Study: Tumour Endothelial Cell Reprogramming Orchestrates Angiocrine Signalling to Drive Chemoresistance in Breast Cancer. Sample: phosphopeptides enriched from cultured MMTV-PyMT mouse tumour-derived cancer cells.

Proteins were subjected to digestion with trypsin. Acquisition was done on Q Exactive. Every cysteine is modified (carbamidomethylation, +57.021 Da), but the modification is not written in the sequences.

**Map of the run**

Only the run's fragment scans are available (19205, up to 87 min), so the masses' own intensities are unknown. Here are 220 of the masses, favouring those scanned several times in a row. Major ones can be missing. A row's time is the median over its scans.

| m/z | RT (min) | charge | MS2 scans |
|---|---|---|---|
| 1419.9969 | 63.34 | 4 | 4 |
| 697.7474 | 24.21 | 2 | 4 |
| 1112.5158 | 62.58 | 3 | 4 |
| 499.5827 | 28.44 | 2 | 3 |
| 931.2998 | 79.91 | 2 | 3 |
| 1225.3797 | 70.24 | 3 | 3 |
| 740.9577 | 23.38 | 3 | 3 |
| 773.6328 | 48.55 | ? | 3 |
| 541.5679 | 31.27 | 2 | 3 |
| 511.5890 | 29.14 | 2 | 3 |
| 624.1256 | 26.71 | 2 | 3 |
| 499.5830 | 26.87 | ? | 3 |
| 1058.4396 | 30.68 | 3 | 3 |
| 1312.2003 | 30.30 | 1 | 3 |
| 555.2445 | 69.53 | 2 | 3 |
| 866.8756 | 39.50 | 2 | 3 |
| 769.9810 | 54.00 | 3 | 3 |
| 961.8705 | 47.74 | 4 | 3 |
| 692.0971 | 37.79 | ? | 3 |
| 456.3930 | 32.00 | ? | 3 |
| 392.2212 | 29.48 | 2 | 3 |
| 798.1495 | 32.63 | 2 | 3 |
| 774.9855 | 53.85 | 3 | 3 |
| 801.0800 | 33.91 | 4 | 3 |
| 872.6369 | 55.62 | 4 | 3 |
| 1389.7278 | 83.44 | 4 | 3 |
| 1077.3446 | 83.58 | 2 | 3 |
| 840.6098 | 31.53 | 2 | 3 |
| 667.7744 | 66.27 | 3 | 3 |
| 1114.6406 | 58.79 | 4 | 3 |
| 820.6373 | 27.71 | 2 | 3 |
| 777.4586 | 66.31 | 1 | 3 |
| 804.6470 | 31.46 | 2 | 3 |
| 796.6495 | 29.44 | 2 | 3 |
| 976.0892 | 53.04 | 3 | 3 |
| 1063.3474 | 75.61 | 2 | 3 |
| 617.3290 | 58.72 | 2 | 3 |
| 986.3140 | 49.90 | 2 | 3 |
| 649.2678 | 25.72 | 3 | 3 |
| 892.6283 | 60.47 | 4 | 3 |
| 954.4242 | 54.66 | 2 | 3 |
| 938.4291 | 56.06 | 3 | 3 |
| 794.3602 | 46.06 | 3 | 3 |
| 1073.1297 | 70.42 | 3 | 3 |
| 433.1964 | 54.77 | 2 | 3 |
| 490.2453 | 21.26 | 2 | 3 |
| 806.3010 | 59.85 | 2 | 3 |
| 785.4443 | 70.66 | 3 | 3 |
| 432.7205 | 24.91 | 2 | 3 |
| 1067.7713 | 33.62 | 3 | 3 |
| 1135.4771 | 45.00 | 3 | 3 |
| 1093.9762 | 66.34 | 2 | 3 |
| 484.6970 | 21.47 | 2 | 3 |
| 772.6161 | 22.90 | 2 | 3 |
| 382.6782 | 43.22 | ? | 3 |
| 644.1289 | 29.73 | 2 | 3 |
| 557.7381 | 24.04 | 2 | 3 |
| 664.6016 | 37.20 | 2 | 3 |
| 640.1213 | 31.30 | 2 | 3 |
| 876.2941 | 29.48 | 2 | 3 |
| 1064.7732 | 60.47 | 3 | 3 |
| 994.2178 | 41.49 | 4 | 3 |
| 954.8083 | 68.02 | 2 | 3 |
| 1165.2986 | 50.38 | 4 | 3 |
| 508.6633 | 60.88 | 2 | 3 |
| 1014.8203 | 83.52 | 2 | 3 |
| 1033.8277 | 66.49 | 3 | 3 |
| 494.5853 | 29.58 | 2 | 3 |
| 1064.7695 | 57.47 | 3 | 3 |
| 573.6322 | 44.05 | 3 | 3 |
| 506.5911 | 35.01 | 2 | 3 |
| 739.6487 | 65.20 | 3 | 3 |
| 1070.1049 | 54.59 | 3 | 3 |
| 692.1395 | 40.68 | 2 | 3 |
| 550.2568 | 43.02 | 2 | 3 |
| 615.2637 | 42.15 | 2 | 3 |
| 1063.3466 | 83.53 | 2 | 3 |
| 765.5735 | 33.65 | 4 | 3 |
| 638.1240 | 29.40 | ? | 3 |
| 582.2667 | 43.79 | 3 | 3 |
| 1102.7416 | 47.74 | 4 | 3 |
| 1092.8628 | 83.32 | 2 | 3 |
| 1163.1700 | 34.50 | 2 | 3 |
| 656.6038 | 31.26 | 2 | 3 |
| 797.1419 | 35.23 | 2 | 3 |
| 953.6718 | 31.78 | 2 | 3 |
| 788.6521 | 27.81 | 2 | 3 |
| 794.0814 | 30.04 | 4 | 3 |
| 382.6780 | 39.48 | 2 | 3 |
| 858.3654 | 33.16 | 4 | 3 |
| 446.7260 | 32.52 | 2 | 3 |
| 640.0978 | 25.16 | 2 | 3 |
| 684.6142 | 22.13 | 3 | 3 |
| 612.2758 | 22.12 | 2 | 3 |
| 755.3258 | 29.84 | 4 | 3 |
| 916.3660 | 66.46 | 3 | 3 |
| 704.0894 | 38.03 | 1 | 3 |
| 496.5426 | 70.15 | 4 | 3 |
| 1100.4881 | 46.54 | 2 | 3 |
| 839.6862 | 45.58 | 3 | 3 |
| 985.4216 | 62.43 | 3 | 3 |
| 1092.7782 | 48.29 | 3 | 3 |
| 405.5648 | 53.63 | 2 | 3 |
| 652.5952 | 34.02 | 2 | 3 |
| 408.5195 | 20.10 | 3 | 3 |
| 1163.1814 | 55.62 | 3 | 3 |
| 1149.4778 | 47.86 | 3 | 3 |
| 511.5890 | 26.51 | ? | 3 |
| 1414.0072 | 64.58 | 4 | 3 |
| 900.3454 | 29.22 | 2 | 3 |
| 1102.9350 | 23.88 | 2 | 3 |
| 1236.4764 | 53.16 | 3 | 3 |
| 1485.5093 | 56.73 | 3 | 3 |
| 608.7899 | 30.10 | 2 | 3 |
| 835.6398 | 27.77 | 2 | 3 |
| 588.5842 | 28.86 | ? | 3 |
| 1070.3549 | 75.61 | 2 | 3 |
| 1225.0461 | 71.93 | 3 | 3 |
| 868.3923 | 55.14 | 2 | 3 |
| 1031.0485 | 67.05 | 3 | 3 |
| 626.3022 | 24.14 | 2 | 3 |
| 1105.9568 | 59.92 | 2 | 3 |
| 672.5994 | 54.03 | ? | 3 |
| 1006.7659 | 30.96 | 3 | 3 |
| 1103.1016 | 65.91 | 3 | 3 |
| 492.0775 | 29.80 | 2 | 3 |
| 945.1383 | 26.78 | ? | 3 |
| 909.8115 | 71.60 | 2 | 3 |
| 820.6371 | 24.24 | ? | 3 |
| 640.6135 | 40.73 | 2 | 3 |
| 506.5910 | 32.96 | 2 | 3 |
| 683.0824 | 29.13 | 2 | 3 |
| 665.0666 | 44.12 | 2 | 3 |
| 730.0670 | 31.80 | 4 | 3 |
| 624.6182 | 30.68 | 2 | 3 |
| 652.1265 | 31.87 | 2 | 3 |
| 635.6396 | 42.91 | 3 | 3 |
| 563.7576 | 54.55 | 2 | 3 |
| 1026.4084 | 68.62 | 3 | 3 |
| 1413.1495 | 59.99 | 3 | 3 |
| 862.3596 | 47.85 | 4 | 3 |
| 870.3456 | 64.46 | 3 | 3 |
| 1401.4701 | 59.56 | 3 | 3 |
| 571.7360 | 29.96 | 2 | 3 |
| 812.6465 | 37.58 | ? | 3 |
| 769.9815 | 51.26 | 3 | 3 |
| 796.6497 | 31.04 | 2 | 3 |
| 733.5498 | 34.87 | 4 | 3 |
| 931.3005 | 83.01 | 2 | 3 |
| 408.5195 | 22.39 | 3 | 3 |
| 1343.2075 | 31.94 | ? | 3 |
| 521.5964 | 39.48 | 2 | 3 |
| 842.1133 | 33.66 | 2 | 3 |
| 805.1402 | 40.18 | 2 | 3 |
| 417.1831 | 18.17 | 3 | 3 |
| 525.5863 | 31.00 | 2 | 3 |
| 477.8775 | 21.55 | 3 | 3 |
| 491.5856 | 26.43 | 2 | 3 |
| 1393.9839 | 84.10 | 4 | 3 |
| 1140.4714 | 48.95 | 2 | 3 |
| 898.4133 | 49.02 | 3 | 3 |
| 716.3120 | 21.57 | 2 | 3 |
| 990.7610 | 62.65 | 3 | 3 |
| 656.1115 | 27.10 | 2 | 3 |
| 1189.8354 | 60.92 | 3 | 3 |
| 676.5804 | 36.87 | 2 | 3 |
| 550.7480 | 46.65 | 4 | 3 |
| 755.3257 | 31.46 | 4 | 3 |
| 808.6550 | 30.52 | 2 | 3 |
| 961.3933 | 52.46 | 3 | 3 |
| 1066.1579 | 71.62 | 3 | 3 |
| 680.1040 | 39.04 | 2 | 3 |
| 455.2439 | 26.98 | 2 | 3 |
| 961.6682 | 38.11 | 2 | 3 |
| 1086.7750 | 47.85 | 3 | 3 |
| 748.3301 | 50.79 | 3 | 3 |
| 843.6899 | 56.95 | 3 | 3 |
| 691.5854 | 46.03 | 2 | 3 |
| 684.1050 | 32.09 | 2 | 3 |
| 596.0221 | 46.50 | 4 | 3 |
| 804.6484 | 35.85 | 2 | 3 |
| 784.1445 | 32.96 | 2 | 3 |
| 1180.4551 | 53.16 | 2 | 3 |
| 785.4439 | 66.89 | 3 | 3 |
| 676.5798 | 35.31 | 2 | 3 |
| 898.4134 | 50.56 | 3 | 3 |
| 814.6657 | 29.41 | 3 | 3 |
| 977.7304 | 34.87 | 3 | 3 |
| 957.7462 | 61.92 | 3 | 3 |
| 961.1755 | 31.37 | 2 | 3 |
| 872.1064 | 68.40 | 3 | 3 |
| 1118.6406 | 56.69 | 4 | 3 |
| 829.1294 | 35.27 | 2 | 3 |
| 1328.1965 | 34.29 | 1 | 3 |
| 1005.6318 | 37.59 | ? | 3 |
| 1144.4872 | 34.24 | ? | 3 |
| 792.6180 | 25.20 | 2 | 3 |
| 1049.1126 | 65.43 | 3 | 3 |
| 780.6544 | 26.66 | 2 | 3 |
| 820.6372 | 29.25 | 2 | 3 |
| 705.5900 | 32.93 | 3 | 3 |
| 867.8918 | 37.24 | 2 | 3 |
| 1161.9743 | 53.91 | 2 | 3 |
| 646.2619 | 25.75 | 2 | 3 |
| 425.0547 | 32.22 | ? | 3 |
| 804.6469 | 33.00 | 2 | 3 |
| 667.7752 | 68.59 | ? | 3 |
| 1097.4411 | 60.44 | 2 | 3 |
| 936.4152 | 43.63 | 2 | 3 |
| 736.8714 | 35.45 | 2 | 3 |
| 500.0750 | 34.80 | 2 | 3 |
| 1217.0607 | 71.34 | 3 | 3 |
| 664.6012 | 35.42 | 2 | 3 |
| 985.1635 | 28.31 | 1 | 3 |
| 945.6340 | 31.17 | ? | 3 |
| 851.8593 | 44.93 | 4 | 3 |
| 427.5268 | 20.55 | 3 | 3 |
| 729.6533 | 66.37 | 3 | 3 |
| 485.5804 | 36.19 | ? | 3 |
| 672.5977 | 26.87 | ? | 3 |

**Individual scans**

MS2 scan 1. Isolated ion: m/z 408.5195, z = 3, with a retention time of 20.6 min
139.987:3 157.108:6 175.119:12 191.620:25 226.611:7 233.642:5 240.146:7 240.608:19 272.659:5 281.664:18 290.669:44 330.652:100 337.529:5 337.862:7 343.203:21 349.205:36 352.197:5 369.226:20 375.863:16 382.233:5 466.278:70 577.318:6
Explained peaks:
* 175.119 = y1
* 369.226 = y3
* 466.278 = y4
* 233.642 = y4 2+
* 157.108 = b2 2+
* 240.608 = b3 2+
* 352.197 = y3-NH3
* 382.233 = b3-H3PO4
* 191.620 = b3-H3PO4 2+
* 240.146 = b4-H3PO4 2+
* 330.652 = b5-H3PO4 2+
* 375.863 = parent-H3PO4 3+
Ranking:
  RRS[Phospho]PT[Phospho]PPPR, 99%

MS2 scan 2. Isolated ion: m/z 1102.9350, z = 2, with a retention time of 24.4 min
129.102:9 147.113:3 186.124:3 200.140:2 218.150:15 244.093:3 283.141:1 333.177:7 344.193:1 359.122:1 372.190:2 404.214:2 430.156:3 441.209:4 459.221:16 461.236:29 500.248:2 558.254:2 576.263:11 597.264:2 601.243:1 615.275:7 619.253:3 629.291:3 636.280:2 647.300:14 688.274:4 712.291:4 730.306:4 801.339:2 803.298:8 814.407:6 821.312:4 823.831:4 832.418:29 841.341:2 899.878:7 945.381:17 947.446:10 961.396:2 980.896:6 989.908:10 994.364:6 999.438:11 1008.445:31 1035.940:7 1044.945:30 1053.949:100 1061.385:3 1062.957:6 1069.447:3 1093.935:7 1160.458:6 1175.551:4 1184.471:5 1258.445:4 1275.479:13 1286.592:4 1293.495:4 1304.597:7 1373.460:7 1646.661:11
Explained peaks:
* 147.113 = y1
* 218.150 = y2
* 333.177 = y3
* 404.214 = y4
* 461.236 = y5
* 576.263 = y6
* 647.300 = y7
* 832.418 = y9
* 947.446 = y10
* 1175.551 = y12
* 1304.597 = y13
* 186.124 = b2
* 344.193 = b4
* 459.221 = b5
* 619.253 = b6
* 1373.460 = b12
* 994.364 = b19 2+
* 129.102 = y1-H2O
* 200.140 = y2-H2O
* 558.254 = y6-H2O
* 629.291 = y7-H2O
* 814.407 = y9-H2O
* 1286.592 = y13-H2O
* 961.396 = y19-H3PO4 2+
* 989.908 = y20-H3PO4 2+
* 441.209 = b5-H2O
* 601.243 = b6-H2O
* 688.274 = b7-H3PO4
* 803.298 = b8-H3PO4
* 1061.385 = b10-H3PO4
* 1160.458 = b11-H3PO4
* 1275.479 = b12-H3PO4
* 1646.661 = b16-H3PO4
* 823.831 = b16-H3PO4 2+
* 945.381 = b19-H3PO4 2+
* 980.896 = b20-H3PO4 2+
* 1053.949 = parent-H3PO4 2+
* 1093.935 = parent-H2O 2+
* 244.093 = int(ADG)
* 359.122 = int(DGAD)
* 372.190 = int(DGKA)
Ranking:
  KGTGDCS[Phospho]DEEVDGKADGADAK, 99%

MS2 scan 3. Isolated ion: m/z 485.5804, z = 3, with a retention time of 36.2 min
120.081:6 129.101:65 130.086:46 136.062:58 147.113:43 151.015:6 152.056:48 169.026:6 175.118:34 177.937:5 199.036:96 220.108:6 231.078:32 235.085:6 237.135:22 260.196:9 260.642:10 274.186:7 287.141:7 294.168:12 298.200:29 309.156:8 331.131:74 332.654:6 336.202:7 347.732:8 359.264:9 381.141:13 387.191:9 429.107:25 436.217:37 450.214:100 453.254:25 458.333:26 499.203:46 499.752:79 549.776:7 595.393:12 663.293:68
Explained peaks:
* 147.113 = y1
* 260.196 = y2
* 359.264 = y3
* 458.333 = y4
* 595.393 = y5
* 298.200 = y5 2+
* 347.732 = y6 2+
* 294.168 = b2
* 381.141 = b6 2+
* 499.203 = b8 2+
* 129.101 = y1-H2O
* 130.086 = y1-NH3
* 663.293 = b6-H3PO4
* 450.214 = b8-H3PO4 2+
* 499.752 = b9-H3PO4 2+
* 237.135 = int(VH)
* 336.202 = int(VHV)
Ranking:
  RHS[Phospho]GQDVHVVLK, 99%

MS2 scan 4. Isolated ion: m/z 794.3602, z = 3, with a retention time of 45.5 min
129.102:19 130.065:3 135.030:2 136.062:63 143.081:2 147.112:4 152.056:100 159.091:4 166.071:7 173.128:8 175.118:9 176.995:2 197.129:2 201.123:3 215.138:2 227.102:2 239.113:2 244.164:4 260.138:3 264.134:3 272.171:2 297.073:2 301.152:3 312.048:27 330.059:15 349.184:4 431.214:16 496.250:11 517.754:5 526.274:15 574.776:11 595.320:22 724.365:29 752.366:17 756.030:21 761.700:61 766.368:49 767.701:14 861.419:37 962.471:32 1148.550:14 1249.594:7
Explained peaks:
* 175.118 = y1
* 349.184 = y3
* 496.250 = y4
* 595.320 = y5
* 724.365 = y6
* 861.419 = y7
* 431.214 = y7 2+
* 962.471 = y8
* 1148.550 = y9
* 574.776 = y9 2+
* 1249.594 = y10
* 766.368 = y13 2+
* 301.152 = b3
* 526.274 = b5-H3PO4
* 752.366 = b7-H3PO4
* 517.754 = b10-H3PO4 2+
* 761.700 = parent-H3PO4 3+
* 227.102 = int(PE)
* 239.113 = int(TH)
* 159.091 = imm W
Ranking:
  KGDRS[Phospho]PEPGQTWTHEVFSSR, 99%

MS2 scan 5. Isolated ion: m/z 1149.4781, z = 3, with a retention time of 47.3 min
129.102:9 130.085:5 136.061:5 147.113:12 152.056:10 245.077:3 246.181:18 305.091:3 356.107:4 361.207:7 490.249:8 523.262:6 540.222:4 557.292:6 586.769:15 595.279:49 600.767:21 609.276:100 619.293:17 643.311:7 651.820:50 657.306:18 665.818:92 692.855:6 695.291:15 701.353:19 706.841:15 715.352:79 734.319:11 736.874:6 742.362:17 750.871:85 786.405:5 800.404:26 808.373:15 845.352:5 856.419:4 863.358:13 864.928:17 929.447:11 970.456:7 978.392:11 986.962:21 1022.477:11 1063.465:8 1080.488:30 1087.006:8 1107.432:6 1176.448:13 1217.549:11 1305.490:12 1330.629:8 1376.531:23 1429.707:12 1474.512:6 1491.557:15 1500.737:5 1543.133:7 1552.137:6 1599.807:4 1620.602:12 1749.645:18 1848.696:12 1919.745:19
Explained peaks:
* 147.113 = y1
* 246.181 = y2
* 361.207 = y3
* 490.249 = y4
* 619.293 = y5
* 734.319 = y6
* 863.358 = y7
* 978.392 = y8
* 1107.432 = y9
* 1474.512 = y12
* 305.091 = b3
* 695.291 = b7
* 808.373 = b8
* 1080.488 = b11
* 1217.549 = b12
* 609.276 = b12 2+
* 1330.629 = b13
* 665.818 = b13 2+
* 1429.707 = b14
* 715.352 = b14 2+
* 1500.737 = b15
* 750.871 = b15 2+
* 1599.807 = b16
* 800.404 = b16 2+
* 864.928 = b17 2+
* 929.447 = b18 2+
* 986.962 = b19 2+
* 1022.477 = b20 2+
* 1087.006 = b21 2+
* 129.102 = y1-H2O
* 130.085 = y1-NH3
* 845.352 = y7-H2O
* 1176.448 = y10-H3PO4
* 1305.490 = y11-H3PO4
* 1376.531 = y12-H3PO4
* 1491.557 = y13-H3PO4
* 1620.602 = y14-H3PO4
* 1749.645 = y15-H3PO4
* 1848.696 = y16-H3PO4
* 1919.745 = y17-H3PO4
* 540.222 = b6-H2O
* 1063.465 = b11-NH3
* 600.767 = b12-NH3 2+
* 657.306 = b13-NH3 2+
* 706.841 = b14-NH3 2+
* 742.362 = b15-NH3 2+
* 856.419 = b17-NH3 2+
* 1552.137 = b29-H3PO4 2+
* 245.077 = int(ED)
Ranking:
  CGSGPVHISGQHLVAVEEDAES[Phospho]EDEDEEDVK, 99%

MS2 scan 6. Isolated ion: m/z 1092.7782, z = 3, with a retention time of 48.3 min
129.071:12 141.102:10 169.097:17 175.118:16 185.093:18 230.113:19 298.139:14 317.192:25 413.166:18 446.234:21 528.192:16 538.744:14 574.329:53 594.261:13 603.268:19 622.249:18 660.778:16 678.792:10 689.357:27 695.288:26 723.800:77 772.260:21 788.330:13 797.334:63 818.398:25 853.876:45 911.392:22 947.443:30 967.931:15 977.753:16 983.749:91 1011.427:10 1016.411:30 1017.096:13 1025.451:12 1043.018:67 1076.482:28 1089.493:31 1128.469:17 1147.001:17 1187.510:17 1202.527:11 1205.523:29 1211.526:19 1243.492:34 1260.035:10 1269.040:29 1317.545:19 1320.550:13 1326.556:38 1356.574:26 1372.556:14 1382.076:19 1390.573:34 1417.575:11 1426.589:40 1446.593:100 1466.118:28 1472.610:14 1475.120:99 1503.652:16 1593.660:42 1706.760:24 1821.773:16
Explained peaks:
* 175.118 = y1
* 317.192 = y3
* 446.234 = y4
* 574.329 = y5
* 689.357 = y6
* 818.398 = y7
* 947.443 = y8
* 1076.482 = y9
* 538.744 = y9 2+
* 1205.523 = y10
* 603.268 = y10 2+
* 1320.550 = y11
* 660.778 = y11 2+
* 1016.411 = y26 3+
* 230.113 = b3
* 1472.610 = b14
* 1187.510 = y10-H2O
* 594.261 = y10-H2O 2+
* 695.288 = y12-H3PO4 2+
* 1446.593 = y13-H3PO4
* 723.800 = y13-H3PO4 2+
* 1593.660 = y14-H3PO4
* 797.334 = y14-H3PO4 2+
* 853.876 = y15-H3PO4 2+
* 1821.773 = y16-H3PO4
* 911.392 = y16-H3PO4 2+
* 967.931 = y17-H3PO4 2+
* 1025.451 = y18-H3PO4 2+
* 1089.493 = y19-H3PO4 2+
* 1147.001 = y20-H3PO4 2+
* 1211.526 = y21-H3PO4 2+
* 1269.040 = y22-H3PO4 2+
* 1326.556 = y23-H3PO4 2+
* 1426.589 = y25-H3PO4 2+
* 1475.120 = y26-H3PO4 2+
* 141.102 = int(PA-CO)
* 169.097 = int(PA)
* 298.139 = int(PAE)
* 413.166 = int(PAED)
* 528.192 = int(PAEDD)
Ranking:
  GATPAEDDEDKDIDLFGS[Phospho]DEEEEDKEAAR, 99%

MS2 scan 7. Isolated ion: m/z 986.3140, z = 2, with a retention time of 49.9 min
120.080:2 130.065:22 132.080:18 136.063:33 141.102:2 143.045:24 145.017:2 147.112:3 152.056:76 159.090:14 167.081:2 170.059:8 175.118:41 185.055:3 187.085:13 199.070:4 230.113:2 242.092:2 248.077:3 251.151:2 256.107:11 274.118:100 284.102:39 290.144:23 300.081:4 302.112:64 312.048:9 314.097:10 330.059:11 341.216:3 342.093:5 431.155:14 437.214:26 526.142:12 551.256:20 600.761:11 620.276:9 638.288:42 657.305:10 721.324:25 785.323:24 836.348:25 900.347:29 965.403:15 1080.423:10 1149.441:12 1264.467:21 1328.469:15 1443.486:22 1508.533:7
Explained peaks:
* 175.118 = y1
* 290.144 = y2
* 437.214 = y3
* 551.256 = y4
* 638.288 = y5
* 785.323 = y6
* 900.347 = y7
* 302.112 = b2
* 431.155 = b3
* 620.276 = y5-H2O
* 721.324 = y6-CH4SO
* 836.348 = y7-CH4SO
* 1080.423 = y9-CH4SO
* 1328.469 = y11-H3PO4
* 1443.486 = y12-H3PO4
* 284.102 = b2-H2O
* 274.118 = a2
* 120.080 = imm F
* 159.090 = imm W
Ranking:
  DWEDDS[Phospho]DEDM[Oxidation]SNFDR, 99%

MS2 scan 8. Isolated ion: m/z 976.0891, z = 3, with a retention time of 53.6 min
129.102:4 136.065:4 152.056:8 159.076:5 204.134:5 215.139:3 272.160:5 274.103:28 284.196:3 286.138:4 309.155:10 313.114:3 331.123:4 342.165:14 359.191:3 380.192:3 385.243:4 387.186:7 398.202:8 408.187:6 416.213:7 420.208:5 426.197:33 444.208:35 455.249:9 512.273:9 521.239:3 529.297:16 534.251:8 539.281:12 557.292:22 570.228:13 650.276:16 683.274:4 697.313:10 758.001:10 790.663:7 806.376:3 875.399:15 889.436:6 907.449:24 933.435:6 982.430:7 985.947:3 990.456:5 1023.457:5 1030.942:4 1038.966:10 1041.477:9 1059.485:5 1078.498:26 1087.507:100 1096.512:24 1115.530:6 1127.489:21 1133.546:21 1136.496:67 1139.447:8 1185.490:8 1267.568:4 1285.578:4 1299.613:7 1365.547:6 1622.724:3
Explained peaks:
* 204.134 = y2
* 420.208 = y4
* 534.251 = y5
* 697.313 = y6
* 907.449 = y8
* 1133.546 = y10
* 1185.490 = y20 2+
* 159.076 = b2
* 274.103 = b3
* 387.186 = b4
* 444.208 = b5
* 557.292 = b6
* 129.102 = y1-H2O
* 889.436 = y8-H2O
* 1115.530 = y10-H2O
* 1299.613 = y12-H3PO4
* 1622.724 = y14-H3PO4
* 982.430 = y17-H3PO4 2+
* 1136.496 = y20-H3PO4 2+
* 426.197 = b5-H2O
* 539.281 = b6-H2O
* 359.191 = a4
* 416.213 = a5
* 529.297 = a6
* 284.196 = int(LGI)
* 286.138 = int(GDL)
* 309.155 = int(PPN)
* 313.114 = int(NSE-H2O)
* 331.123 = int(NSE)
* 650.276 = int(PPNPED)
Ranking:
  TGDLGIPPNPEDRS[Phospho]PS[Phospho]PEPIYNSEGK, 99%

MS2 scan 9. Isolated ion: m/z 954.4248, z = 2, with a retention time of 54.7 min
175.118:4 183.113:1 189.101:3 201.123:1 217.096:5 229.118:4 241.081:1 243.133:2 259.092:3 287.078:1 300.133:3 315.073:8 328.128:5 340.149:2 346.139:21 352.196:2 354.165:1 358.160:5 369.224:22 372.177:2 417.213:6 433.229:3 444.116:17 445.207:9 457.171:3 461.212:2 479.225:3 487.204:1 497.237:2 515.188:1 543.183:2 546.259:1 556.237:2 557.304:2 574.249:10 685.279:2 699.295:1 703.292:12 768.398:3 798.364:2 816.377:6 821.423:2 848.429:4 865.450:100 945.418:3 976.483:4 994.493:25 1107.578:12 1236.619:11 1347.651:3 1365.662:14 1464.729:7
Explained peaks:
* 175.118 = y1
* 369.224 = y3
* 557.304 = y5
* 768.398 = y7
* 865.450 = y8
* 433.229 = y8 2+
* 994.493 = y9
* 1107.578 = y10
* 1236.619 = y11
* 1365.662 = y12
* 1464.729 = y13
* 315.073 = b2
* 444.116 = b3
* 543.183 = b4
* 352.196 = y3-NH3
* 848.429 = y8-NH3
* 976.483 = y9-H2O
* 1347.651 = y12-H2O
* 217.096 = b2-H3PO4
* 346.139 = b3-H3PO4
* 445.207 = b4-H3PO4
* 574.249 = b5-H3PO4
* 703.292 = b6-H3PO4
* 816.377 = b7-H3PO4
* 287.078 = a2
* 515.188 = a4
* 945.418 = parent-H2O 2+
* 201.123 = int(EV-CO)
* 229.118 = int(EV)
* 241.081 = int(EE-H2O)
* 243.133 = int(EI)
* 259.092 = int(EE)
* 340.149 = int(EVE-H2O)
* 354.165 = int(EEI-H2O)
* 358.160 = int(EVE)
* 372.177 = int(EEI)
* 487.204 = int(EVEE)
* 497.237 = int(PPNST)
Ranking:
  S[Phospho]FEVEEIEPPNSTPPR, 99%

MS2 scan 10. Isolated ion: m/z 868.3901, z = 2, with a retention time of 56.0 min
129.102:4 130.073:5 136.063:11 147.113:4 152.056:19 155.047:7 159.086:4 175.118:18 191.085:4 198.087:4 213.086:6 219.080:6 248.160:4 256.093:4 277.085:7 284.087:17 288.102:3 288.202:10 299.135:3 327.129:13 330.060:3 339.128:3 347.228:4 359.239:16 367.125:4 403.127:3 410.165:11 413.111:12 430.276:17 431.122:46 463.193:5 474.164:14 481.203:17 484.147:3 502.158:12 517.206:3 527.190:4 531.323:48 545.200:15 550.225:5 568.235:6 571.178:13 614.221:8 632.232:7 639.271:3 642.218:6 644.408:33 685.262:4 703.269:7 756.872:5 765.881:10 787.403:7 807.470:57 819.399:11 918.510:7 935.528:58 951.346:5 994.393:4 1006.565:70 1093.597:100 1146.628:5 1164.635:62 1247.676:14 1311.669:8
Explained peaks:
* 175.118 = y1
* 288.202 = y2
* 359.239 = y3
* 430.276 = y4
* 531.323 = y5
* 644.408 = y6
* 807.470 = y7
* 935.528 = y8
* 1006.565 = y9
* 1093.597 = y10
* 1164.635 = y11
* 1311.669 = y12
* 918.510 = y8-NH3
* 1146.628 = y11-H2O
* 1247.676 = y12-CH4SO
* 198.087 = b3-H3PO4
* 327.129 = b4-H3PO4
* 474.164 = b5-H3PO4
* 545.200 = b6-H3PO4
* 632.232 = b7-H3PO4
* 703.269 = b8-H3PO4
* 994.393 = b10-H3PO4
* 819.399 = parent-H3PO4 2+
* 191.085 = int(M[Oxidation]A-CO)
* 219.080 = int(M[Oxidation]A)
* 277.085 = int(EM[Oxidation])
Ranking:
  AS[Phospho]GEM[Oxidation]ASAQYITAALR, 99%

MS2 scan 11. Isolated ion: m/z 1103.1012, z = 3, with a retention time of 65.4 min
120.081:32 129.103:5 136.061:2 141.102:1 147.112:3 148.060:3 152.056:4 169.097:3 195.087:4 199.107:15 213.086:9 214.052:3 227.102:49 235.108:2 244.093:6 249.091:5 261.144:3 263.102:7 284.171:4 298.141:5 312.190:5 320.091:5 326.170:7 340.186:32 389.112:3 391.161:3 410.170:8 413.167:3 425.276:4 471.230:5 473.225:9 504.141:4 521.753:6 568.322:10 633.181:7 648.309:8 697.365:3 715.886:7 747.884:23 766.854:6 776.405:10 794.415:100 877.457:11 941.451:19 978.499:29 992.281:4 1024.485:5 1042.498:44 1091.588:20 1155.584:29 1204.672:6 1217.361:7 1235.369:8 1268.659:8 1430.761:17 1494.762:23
Explained peaks:
* 147.112 = y1
* 284.171 = y2
* 568.322 = y5
* 697.365 = y6
* 794.415 = y7
* 941.451 = y8
* 471.230 = y8 2+
* 1042.498 = y9
* 521.753 = y9 2+
* 1155.584 = y10
* 1268.659 = y11
* 1494.762 = y13
* 747.884 = y13 2+
* 320.091 = b3
* 129.103 = y1-H2O
* 776.405 = y7-H2O
* 877.457 = y8-CH4SO
* 978.499 = y9-CH4SO
* 1024.485 = y9-H2O
* 1091.588 = y10-CH4SO
* 1204.672 = y11-CH4SO
* 1430.761 = y13-CH4SO
* 715.886 = y13-CH4SO 2+
* 389.112 = b4-H3PO4
* 504.141 = b5-H3PO4
* 633.181 = b6-H3PO4
* 992.281 = b9-H3PO4
* 1235.369 = b11-H3PO4
* 141.102 = int(AP-CO)
* 169.097 = int(AP)
* 195.087 = int(GH)
* 199.107 = int(PE-CO)
* 227.102 = int(PE)
* 235.108 = int(FD-CO)
* 244.093 = int(EN)
* 249.091 = int(TM[Oxidation])
* 263.102 = int(FD)
* 298.141 = int(APE)
* 340.186 = int(PEI)
* 391.161 = int(NEF)
* 410.170 = int(FFD)
* 413.167 = int(DAPE)
* 648.309 = int(PENLGH)
* 120.081 = imm F
Ranking:
  GDM[Oxidation]S[Phospho]DEDDENEFFDAPEIITM[Oxidation]PENLGHK, 99%

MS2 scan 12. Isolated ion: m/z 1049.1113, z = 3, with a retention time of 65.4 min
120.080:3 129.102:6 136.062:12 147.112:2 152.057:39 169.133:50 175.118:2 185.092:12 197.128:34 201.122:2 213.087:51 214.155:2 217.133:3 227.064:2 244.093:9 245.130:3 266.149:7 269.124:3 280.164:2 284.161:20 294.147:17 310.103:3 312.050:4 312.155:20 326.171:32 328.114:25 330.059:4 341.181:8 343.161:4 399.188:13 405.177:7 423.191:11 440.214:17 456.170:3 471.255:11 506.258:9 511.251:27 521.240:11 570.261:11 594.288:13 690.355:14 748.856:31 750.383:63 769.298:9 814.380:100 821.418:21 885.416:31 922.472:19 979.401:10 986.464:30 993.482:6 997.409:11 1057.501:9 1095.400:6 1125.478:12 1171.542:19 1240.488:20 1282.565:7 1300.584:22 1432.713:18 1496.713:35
Explained peaks:
* 147.112 = y1
* 294.147 = y2
* 423.191 = y3
* 570.261 = y4
* 814.380 = y6
* 885.416 = y7
* 986.464 = y8
* 1057.501 = y9
* 1171.542 = y10
* 1300.584 = y11
* 1496.713 = y13
* 748.856 = y13 2+
* 185.092 = b2
* 284.161 = b3
* 399.188 = b4
* 129.102 = y1-H2O
* 405.177 = y3-H2O
* 506.258 = y4-CH4SO
* 750.383 = y6-CH4SO
* 821.418 = y7-CH4SO
* 922.472 = y8-CH4SO
* 1282.565 = y11-H2O
* 1432.713 = y13-CH4SO
* 266.149 = b3-H2O
* 769.298 = b8-H3PO4
* 997.409 = b10-H3PO4
* 1125.478 = b11-H3PO4
* 1240.488 = b12-H3PO4
* 169.133 = int(PV-CO)
* 197.128 = int(PV)
* 213.087 = int(DP)
* 217.133 = int(PF-CO)
* 244.093 = int(QD)
* 245.130 = int(PF)
* 312.155 = int(PVD)
* 326.171 = int(PVE)
* 328.114 = int(DPD)
* 341.181 = int(ATAP)
* 343.161 = int(VQD)
* 440.214 = int(VQDP)
* 456.170 = int(QDPD)
* 511.251 = int(PVENA)
* 521.240 = int(PFFE)
* 120.080 = imm F
Ranking:
  SPVDES[Phospho]GDEVQDPDVPVENATAPFFEM[Oxidation]K, 99%

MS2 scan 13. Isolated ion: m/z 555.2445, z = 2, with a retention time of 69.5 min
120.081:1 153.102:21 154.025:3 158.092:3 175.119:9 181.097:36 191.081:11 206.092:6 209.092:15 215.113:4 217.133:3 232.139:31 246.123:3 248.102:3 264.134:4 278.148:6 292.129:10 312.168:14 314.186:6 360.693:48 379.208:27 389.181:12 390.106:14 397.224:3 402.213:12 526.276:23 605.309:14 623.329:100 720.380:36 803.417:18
Explained peaks:
* 175.119 = y1
* 232.139 = y2
* 379.208 = y3
* 526.276 = y4
* 623.329 = y5
* 312.168 = y5 2+
* 720.380 = y6
* 360.693 = y6 2+
* 209.092 = b2
* 390.106 = b3
* 158.092 = y1-NH3
* 215.113 = y2-NH3
* 803.417 = y7-H3PO4
* 402.213 = y7-H3PO4 2+
* 191.081 = b2-H2O
* 292.129 = b3-H3PO4
* 389.181 = b4-H3PO4
* 181.097 = a2
* 120.081 = imm F
Ranking:
  [Gln->pyro-Glu]-QPT[Phospho]PPFFGR, 99%

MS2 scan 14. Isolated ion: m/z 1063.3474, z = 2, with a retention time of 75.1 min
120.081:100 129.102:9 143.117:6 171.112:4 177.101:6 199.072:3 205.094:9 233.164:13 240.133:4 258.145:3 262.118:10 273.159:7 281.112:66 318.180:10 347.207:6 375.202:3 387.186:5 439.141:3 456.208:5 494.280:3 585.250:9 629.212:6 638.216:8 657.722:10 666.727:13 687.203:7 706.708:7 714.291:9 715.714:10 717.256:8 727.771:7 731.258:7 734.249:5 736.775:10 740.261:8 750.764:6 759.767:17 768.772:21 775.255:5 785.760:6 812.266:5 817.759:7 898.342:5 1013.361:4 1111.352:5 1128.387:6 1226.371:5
Explained peaks:
* 281.112 = y2
* 258.145 = b2
* 387.186 = b3
* 812.266 = b6
* 240.133 = b2-H2O
* 456.208 = b4-H3PO4
* 585.250 = b5-H3PO4
* 714.291 = b6-H3PO4
* 1111.352 = b9-H3PO4
* 1226.371 = b10-H3PO4
* 687.203 = b11-H3PO4 2+
* 715.714 = b12-H3PO4 2+
* 817.759 = b14-H3PO4 2+
* 143.117 = int(GL-CO)
* 171.112 = int(GL)
* 262.118 = int(GFG)
* 318.180 = int(FGL)
* 375.202 = int(GFGL)
* 120.081 = imm F
Ranking:
  KEES[Phospho]EES[Phospho]DDDM[Oxidation]GFGLFD, 99%

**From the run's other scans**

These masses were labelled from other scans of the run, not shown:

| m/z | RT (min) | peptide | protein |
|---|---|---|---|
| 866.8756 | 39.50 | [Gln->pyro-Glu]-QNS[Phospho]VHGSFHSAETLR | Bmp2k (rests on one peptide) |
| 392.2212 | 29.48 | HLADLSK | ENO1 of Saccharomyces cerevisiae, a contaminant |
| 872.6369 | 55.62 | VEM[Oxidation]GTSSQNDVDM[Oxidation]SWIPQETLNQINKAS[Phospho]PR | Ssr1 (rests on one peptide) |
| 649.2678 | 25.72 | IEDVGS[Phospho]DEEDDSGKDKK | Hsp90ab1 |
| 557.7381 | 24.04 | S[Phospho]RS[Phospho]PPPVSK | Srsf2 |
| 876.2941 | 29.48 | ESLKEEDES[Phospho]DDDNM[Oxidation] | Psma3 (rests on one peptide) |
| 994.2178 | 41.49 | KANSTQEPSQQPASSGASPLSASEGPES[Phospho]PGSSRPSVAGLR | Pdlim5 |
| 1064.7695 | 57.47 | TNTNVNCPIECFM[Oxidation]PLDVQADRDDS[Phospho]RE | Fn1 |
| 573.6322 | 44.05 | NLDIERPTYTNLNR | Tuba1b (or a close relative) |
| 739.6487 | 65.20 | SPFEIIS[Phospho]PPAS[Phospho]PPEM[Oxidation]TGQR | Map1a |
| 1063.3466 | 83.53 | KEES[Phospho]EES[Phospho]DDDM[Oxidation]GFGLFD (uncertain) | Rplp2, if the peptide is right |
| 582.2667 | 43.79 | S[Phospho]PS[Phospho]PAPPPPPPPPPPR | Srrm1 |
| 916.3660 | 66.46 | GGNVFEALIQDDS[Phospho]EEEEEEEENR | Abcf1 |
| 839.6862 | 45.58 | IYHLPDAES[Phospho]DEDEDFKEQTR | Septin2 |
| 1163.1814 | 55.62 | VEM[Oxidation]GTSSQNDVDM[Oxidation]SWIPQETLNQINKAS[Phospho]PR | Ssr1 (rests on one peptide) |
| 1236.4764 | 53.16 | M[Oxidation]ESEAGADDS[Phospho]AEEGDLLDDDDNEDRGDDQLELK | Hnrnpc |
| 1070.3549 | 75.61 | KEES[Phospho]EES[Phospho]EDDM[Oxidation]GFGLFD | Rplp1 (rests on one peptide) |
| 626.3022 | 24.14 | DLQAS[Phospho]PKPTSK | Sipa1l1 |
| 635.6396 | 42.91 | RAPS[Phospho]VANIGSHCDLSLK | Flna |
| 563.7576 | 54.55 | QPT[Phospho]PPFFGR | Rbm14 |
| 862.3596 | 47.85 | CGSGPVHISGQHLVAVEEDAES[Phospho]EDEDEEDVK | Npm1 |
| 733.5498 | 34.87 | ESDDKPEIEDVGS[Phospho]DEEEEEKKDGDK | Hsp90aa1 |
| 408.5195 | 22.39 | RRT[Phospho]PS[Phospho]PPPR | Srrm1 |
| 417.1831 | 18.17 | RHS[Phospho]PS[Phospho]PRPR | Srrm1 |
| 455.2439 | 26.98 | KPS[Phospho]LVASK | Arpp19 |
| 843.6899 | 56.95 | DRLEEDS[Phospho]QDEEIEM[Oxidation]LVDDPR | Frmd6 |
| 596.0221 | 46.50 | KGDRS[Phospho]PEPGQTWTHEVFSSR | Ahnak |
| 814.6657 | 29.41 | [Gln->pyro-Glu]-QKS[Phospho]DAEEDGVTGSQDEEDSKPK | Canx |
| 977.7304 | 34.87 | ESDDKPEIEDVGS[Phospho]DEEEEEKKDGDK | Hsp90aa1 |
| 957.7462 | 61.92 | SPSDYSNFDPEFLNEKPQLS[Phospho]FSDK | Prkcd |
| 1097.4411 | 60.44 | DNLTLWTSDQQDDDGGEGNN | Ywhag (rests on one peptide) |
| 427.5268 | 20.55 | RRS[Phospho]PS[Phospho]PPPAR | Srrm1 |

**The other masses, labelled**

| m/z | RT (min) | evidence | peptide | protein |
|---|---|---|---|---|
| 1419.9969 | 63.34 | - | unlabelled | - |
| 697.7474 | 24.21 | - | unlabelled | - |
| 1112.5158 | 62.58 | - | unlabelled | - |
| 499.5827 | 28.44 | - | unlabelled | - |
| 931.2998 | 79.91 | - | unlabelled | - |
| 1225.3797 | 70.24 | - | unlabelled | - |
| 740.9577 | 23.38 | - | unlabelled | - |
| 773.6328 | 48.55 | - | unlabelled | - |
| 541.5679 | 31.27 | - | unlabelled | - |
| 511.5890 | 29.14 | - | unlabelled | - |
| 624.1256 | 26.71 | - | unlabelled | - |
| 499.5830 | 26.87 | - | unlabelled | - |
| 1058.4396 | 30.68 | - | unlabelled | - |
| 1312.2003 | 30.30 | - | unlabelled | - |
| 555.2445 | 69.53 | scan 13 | [Gln->pyro-Glu]-QPT[Phospho]PPFFGR | Rbm14 |
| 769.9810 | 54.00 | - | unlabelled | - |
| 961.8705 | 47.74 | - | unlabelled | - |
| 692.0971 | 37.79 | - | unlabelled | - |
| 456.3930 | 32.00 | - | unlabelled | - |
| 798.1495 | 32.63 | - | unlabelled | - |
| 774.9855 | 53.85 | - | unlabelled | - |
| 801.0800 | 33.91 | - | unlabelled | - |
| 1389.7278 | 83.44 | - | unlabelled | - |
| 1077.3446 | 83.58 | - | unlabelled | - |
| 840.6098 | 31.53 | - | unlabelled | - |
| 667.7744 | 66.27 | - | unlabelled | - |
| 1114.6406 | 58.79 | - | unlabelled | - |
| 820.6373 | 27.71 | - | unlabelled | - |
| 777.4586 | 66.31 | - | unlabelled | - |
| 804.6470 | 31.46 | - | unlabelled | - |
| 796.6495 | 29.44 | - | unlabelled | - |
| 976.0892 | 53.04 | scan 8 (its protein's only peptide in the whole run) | TGDLGIPPNPEDRS[Phospho]PS[Phospho]PEPIYNSEGK | Sf1 (rests on one peptide) |
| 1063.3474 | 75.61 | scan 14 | KEES[Phospho]EES[Phospho]DDDM[Oxidation]GFGLFD | Rplp2 |
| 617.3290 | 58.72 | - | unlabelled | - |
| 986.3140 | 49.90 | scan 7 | DWEDDS[Phospho]DEDM[Oxidation]SNFDR | Ptges3 |
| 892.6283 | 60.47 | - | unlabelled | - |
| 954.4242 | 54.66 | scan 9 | S[Phospho]FEVEEIEPPNSTPPR | Septin9 |
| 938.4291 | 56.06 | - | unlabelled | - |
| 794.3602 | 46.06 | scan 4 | KGDRS[Phospho]PEPGQTWTHEVFSSR | Ahnak |
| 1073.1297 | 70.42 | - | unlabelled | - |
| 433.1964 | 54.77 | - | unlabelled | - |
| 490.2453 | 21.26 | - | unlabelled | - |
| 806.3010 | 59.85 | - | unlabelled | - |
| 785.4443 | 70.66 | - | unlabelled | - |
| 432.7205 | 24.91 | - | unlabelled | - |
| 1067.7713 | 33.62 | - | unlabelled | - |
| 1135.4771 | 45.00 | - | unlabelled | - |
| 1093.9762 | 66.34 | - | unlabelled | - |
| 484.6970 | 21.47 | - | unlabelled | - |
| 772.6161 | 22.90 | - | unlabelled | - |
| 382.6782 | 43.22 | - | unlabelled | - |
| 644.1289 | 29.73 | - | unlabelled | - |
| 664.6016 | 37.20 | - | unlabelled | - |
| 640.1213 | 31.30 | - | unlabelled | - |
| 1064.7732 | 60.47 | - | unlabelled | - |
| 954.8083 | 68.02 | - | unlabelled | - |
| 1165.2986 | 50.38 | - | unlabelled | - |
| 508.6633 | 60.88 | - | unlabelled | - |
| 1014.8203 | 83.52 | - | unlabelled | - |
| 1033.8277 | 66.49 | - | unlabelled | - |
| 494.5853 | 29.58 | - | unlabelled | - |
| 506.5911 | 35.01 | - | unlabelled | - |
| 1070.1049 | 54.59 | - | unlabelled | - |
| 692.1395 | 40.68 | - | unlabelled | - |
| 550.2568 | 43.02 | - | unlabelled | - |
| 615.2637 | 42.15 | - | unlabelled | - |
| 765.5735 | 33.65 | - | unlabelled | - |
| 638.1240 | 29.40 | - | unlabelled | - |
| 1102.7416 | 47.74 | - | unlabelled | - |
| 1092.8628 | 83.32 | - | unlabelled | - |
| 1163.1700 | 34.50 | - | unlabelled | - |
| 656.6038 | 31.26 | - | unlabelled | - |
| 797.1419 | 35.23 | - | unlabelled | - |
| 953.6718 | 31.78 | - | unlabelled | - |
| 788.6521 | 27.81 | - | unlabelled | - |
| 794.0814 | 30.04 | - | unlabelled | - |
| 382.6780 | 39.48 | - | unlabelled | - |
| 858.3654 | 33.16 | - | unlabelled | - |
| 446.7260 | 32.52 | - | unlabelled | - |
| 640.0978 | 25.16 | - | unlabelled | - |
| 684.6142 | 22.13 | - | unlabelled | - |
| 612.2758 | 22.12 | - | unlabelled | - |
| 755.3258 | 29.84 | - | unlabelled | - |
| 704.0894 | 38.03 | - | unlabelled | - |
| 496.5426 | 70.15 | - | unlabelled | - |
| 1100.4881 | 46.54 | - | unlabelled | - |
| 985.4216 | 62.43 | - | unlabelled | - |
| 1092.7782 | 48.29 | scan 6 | GATPAEDDEDKDIDLFGS[Phospho]DEEEEDKEAAR | Eef1d |
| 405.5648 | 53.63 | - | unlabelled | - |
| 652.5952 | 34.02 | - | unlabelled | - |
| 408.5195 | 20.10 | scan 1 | RRS[Phospho]PT[Phospho]PPPR | Srrm1 |
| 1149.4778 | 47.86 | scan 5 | CGSGPVHISGQHLVAVEEDAES[Phospho]EDEDEEDVK | Npm1 |
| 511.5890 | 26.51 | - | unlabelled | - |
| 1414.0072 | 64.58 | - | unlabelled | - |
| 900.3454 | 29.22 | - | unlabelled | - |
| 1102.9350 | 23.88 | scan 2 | KGTGDCS[Phospho]DEEVDGKADGADAK | Myh9 |
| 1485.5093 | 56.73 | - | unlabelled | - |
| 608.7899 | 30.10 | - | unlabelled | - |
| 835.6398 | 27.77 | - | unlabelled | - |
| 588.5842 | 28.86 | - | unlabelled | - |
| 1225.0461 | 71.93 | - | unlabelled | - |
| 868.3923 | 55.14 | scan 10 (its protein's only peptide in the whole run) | AS[Phospho]GEM[Oxidation]ASAQYITAALR | Usp14 (rests on one peptide) |
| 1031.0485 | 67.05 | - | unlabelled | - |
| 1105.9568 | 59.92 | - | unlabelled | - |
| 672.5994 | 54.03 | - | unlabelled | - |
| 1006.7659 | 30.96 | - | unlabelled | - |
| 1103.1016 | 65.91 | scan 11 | GDM[Oxidation]S[Phospho]DEDDENEFFDAPEIITM[Oxidation]PENLGHK | Osbp |
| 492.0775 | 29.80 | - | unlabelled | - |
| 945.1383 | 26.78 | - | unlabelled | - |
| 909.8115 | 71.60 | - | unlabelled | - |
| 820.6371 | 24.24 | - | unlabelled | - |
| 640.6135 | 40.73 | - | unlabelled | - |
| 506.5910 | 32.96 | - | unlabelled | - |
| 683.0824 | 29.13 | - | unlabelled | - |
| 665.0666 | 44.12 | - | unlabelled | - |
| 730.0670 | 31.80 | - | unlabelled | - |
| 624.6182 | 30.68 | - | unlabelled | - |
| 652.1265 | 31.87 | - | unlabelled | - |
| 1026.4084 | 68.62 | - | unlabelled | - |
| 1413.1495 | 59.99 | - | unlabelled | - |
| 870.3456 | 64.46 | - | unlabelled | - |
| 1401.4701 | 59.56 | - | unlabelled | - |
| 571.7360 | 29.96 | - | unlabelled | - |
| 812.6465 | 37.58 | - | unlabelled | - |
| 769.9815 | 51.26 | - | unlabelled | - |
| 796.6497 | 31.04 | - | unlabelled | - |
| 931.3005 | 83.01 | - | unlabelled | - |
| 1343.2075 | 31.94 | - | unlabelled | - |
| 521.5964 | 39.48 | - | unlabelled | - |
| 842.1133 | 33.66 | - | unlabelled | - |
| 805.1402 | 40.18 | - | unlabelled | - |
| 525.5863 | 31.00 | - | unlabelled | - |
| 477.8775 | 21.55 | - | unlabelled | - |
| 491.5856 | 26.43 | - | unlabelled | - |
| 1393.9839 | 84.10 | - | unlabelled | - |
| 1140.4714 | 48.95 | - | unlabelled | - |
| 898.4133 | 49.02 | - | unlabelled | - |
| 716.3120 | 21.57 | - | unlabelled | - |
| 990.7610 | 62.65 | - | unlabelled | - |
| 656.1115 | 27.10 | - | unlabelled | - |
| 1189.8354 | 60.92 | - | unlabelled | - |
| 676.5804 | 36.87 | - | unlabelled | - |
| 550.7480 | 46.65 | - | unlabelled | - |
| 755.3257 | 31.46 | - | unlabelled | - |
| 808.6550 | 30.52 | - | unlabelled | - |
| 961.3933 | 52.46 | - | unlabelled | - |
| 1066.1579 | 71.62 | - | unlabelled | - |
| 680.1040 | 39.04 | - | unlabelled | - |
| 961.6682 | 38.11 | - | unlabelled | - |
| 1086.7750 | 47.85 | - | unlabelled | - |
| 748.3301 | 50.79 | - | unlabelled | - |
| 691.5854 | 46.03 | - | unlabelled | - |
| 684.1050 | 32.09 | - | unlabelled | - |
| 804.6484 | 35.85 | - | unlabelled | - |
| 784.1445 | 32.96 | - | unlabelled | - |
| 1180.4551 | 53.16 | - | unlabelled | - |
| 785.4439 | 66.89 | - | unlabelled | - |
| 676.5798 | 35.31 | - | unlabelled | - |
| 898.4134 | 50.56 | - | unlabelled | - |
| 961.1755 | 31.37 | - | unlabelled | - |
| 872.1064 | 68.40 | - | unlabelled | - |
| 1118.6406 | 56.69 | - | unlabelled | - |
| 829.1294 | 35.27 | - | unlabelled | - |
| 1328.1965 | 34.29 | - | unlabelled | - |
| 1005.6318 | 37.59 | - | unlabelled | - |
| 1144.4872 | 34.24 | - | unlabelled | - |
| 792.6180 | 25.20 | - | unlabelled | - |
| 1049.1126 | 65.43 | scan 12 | SPVDES[Phospho]GDEVQDPDVPVENATAPFFEM[Oxidation]K | Palld |
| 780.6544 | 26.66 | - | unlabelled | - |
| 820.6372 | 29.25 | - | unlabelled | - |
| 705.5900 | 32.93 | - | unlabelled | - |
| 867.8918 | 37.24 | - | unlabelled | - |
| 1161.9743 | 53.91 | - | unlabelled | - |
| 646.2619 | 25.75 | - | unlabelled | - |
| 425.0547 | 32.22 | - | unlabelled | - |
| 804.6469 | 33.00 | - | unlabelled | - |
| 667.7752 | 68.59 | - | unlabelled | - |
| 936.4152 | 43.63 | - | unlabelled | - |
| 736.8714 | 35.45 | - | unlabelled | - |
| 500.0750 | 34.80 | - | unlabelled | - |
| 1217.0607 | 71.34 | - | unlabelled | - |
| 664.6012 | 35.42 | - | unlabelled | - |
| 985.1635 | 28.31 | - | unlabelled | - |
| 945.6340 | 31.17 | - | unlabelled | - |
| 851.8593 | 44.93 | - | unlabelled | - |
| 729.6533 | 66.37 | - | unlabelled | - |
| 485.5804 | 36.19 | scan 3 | RHS[Phospho]GQDVHVVLK | Nsfl1c |
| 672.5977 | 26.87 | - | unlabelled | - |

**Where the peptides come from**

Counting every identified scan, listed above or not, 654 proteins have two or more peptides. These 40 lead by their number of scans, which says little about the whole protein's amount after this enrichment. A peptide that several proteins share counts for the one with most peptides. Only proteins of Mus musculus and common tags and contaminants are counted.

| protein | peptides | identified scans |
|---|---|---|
| AHNAK nucleoprotein (Ahnak, E9Q616) | 43 | 91 |
| Alpha-2-HS-glycoprotein (AHSG, P12763, Bos taurus), a common contaminant | 6 | 81 |
| Serine/arginine repetitive matrix protein 1 (Srrm1, Q52KI8) | 27 | 66 |
| Microtubule-associated protein 1B (Map1b, P14873) | 31 | 60 |
| A-kinase anchor protein 12 (Akap12, Q9WTQ5) | 30 | 49 |
| Serine/arginine repetitive matrix protein 2 (Srrm2, Q8BTI8) | 27 | 44 |
| Myosin-9 (Myh9, Q8VDD5) | 17 | 41 |
| 182 kDa tankyrase-1-binding protein (Tnks1bp1, P58871) | 21 | 35 |
| Serine protease 1 (PRSS1, P00760, Bos taurus), a common contaminant | 14 | 34 |
| Tensin-1 (Tns1, E9Q0S6) | 18 | 33 |
| Microtubule-associated protein 4 (Map4, P27546) | 16 | 33 |
| Enolase 1 (ENO1, P00924, Saccharomyces cerevisiae), a common contaminant | 12 | 32 |
| Vimentin (Vim, P20152) | 19 | 30 |
| Synaptopodin (Synpo, E9Q3E2) | 22 | 29 |
| Nestin (Nes, Q6P5H2) | 17 | 29 |
| Myosin regulatory light chain 12B (Myl12b, Q3THE2) (or a close relative) | 3 | 29 |
| Microtubule-associated protein 1A (Map1a, Q9QYR6) | 15 | 27 |
| Catenin delta-1 (Ctnnd1, P30999) | 14 | 27 |
| Signal-induced proliferation-associated 1-like protein 1 (Sipa1l1, Q8C0T5) | 19 | 26 |
| Pleckstrin homology-like domain family B member 2 (Phldb2, Q8K1N2) | 16 | 26 |
| Actin, cytoplasmic 2 (Actg1, P63260) | 15 | 25 |
| Bcl-2-associated transcription factor 1 (Bclaf1, Q8K019) | 14 | 22 |
| Inactive tyrosine-protein kinase PEAK1 (Peak1, Q69Z38) | 13 | 22 |
| Caveolae-associated protein 2 (Cavin2, Q63918) | 9 | 22 |
| Nucleophosmin (Npm1, Q61937) | 11 | 21 |
| Eukaryotic translation initiation factor 4E-binding protein 1 (Eif4ebp1, Q60876) | 5 | 21 |
| Myosin phosphatase Rho-interacting protein (Mprip, P97434) | 12 | 19 |
| AHNAK nucleoprotein 2 (Ahnak2, A0A7N9VR94) | 7 | 19 |
| Elongation factor 1-beta (Eef1b, O70251) | 6 | 19 |
| Prelamin-A/C (Lmna, P48678) | 11 | 18 |
| LIM domain and actin-binding protein 1 (Lima1, Q9ERG0) | 10 | 18 |
| Heat shock protein HSP 90-beta (Hsp90ab1, P11499) | 9 | 18 |
| Reticulon-4 (Rtn4, Q99P72) | 8 | 18 |
| Filamin-A (Flna, Q8BTM8) | 10 | 17 |
| Nuclear ubiquitous casein and cyclin-dependent kinase substrate 1 (Nucks1, Q80XU3) | 8 | 17 |
| Large ribosomal subunit protein P2 (Rplp2, P99027) | 5 | 17 |
| Thyroid hormone receptor-associated protein 3 (Thrap3, Q569Z6) | 11 | 16 |
| Liprin-beta-1 (Ppfibp1, Q8C8U0) | 9 | 16 |
| Heterogeneous nuclear ribonucleoproteins C1/C2 (Hnrnpc, Q9Z204) | 5 | 16 |
| Plectin (Plec, Q9QXS1) | 9 | 15 |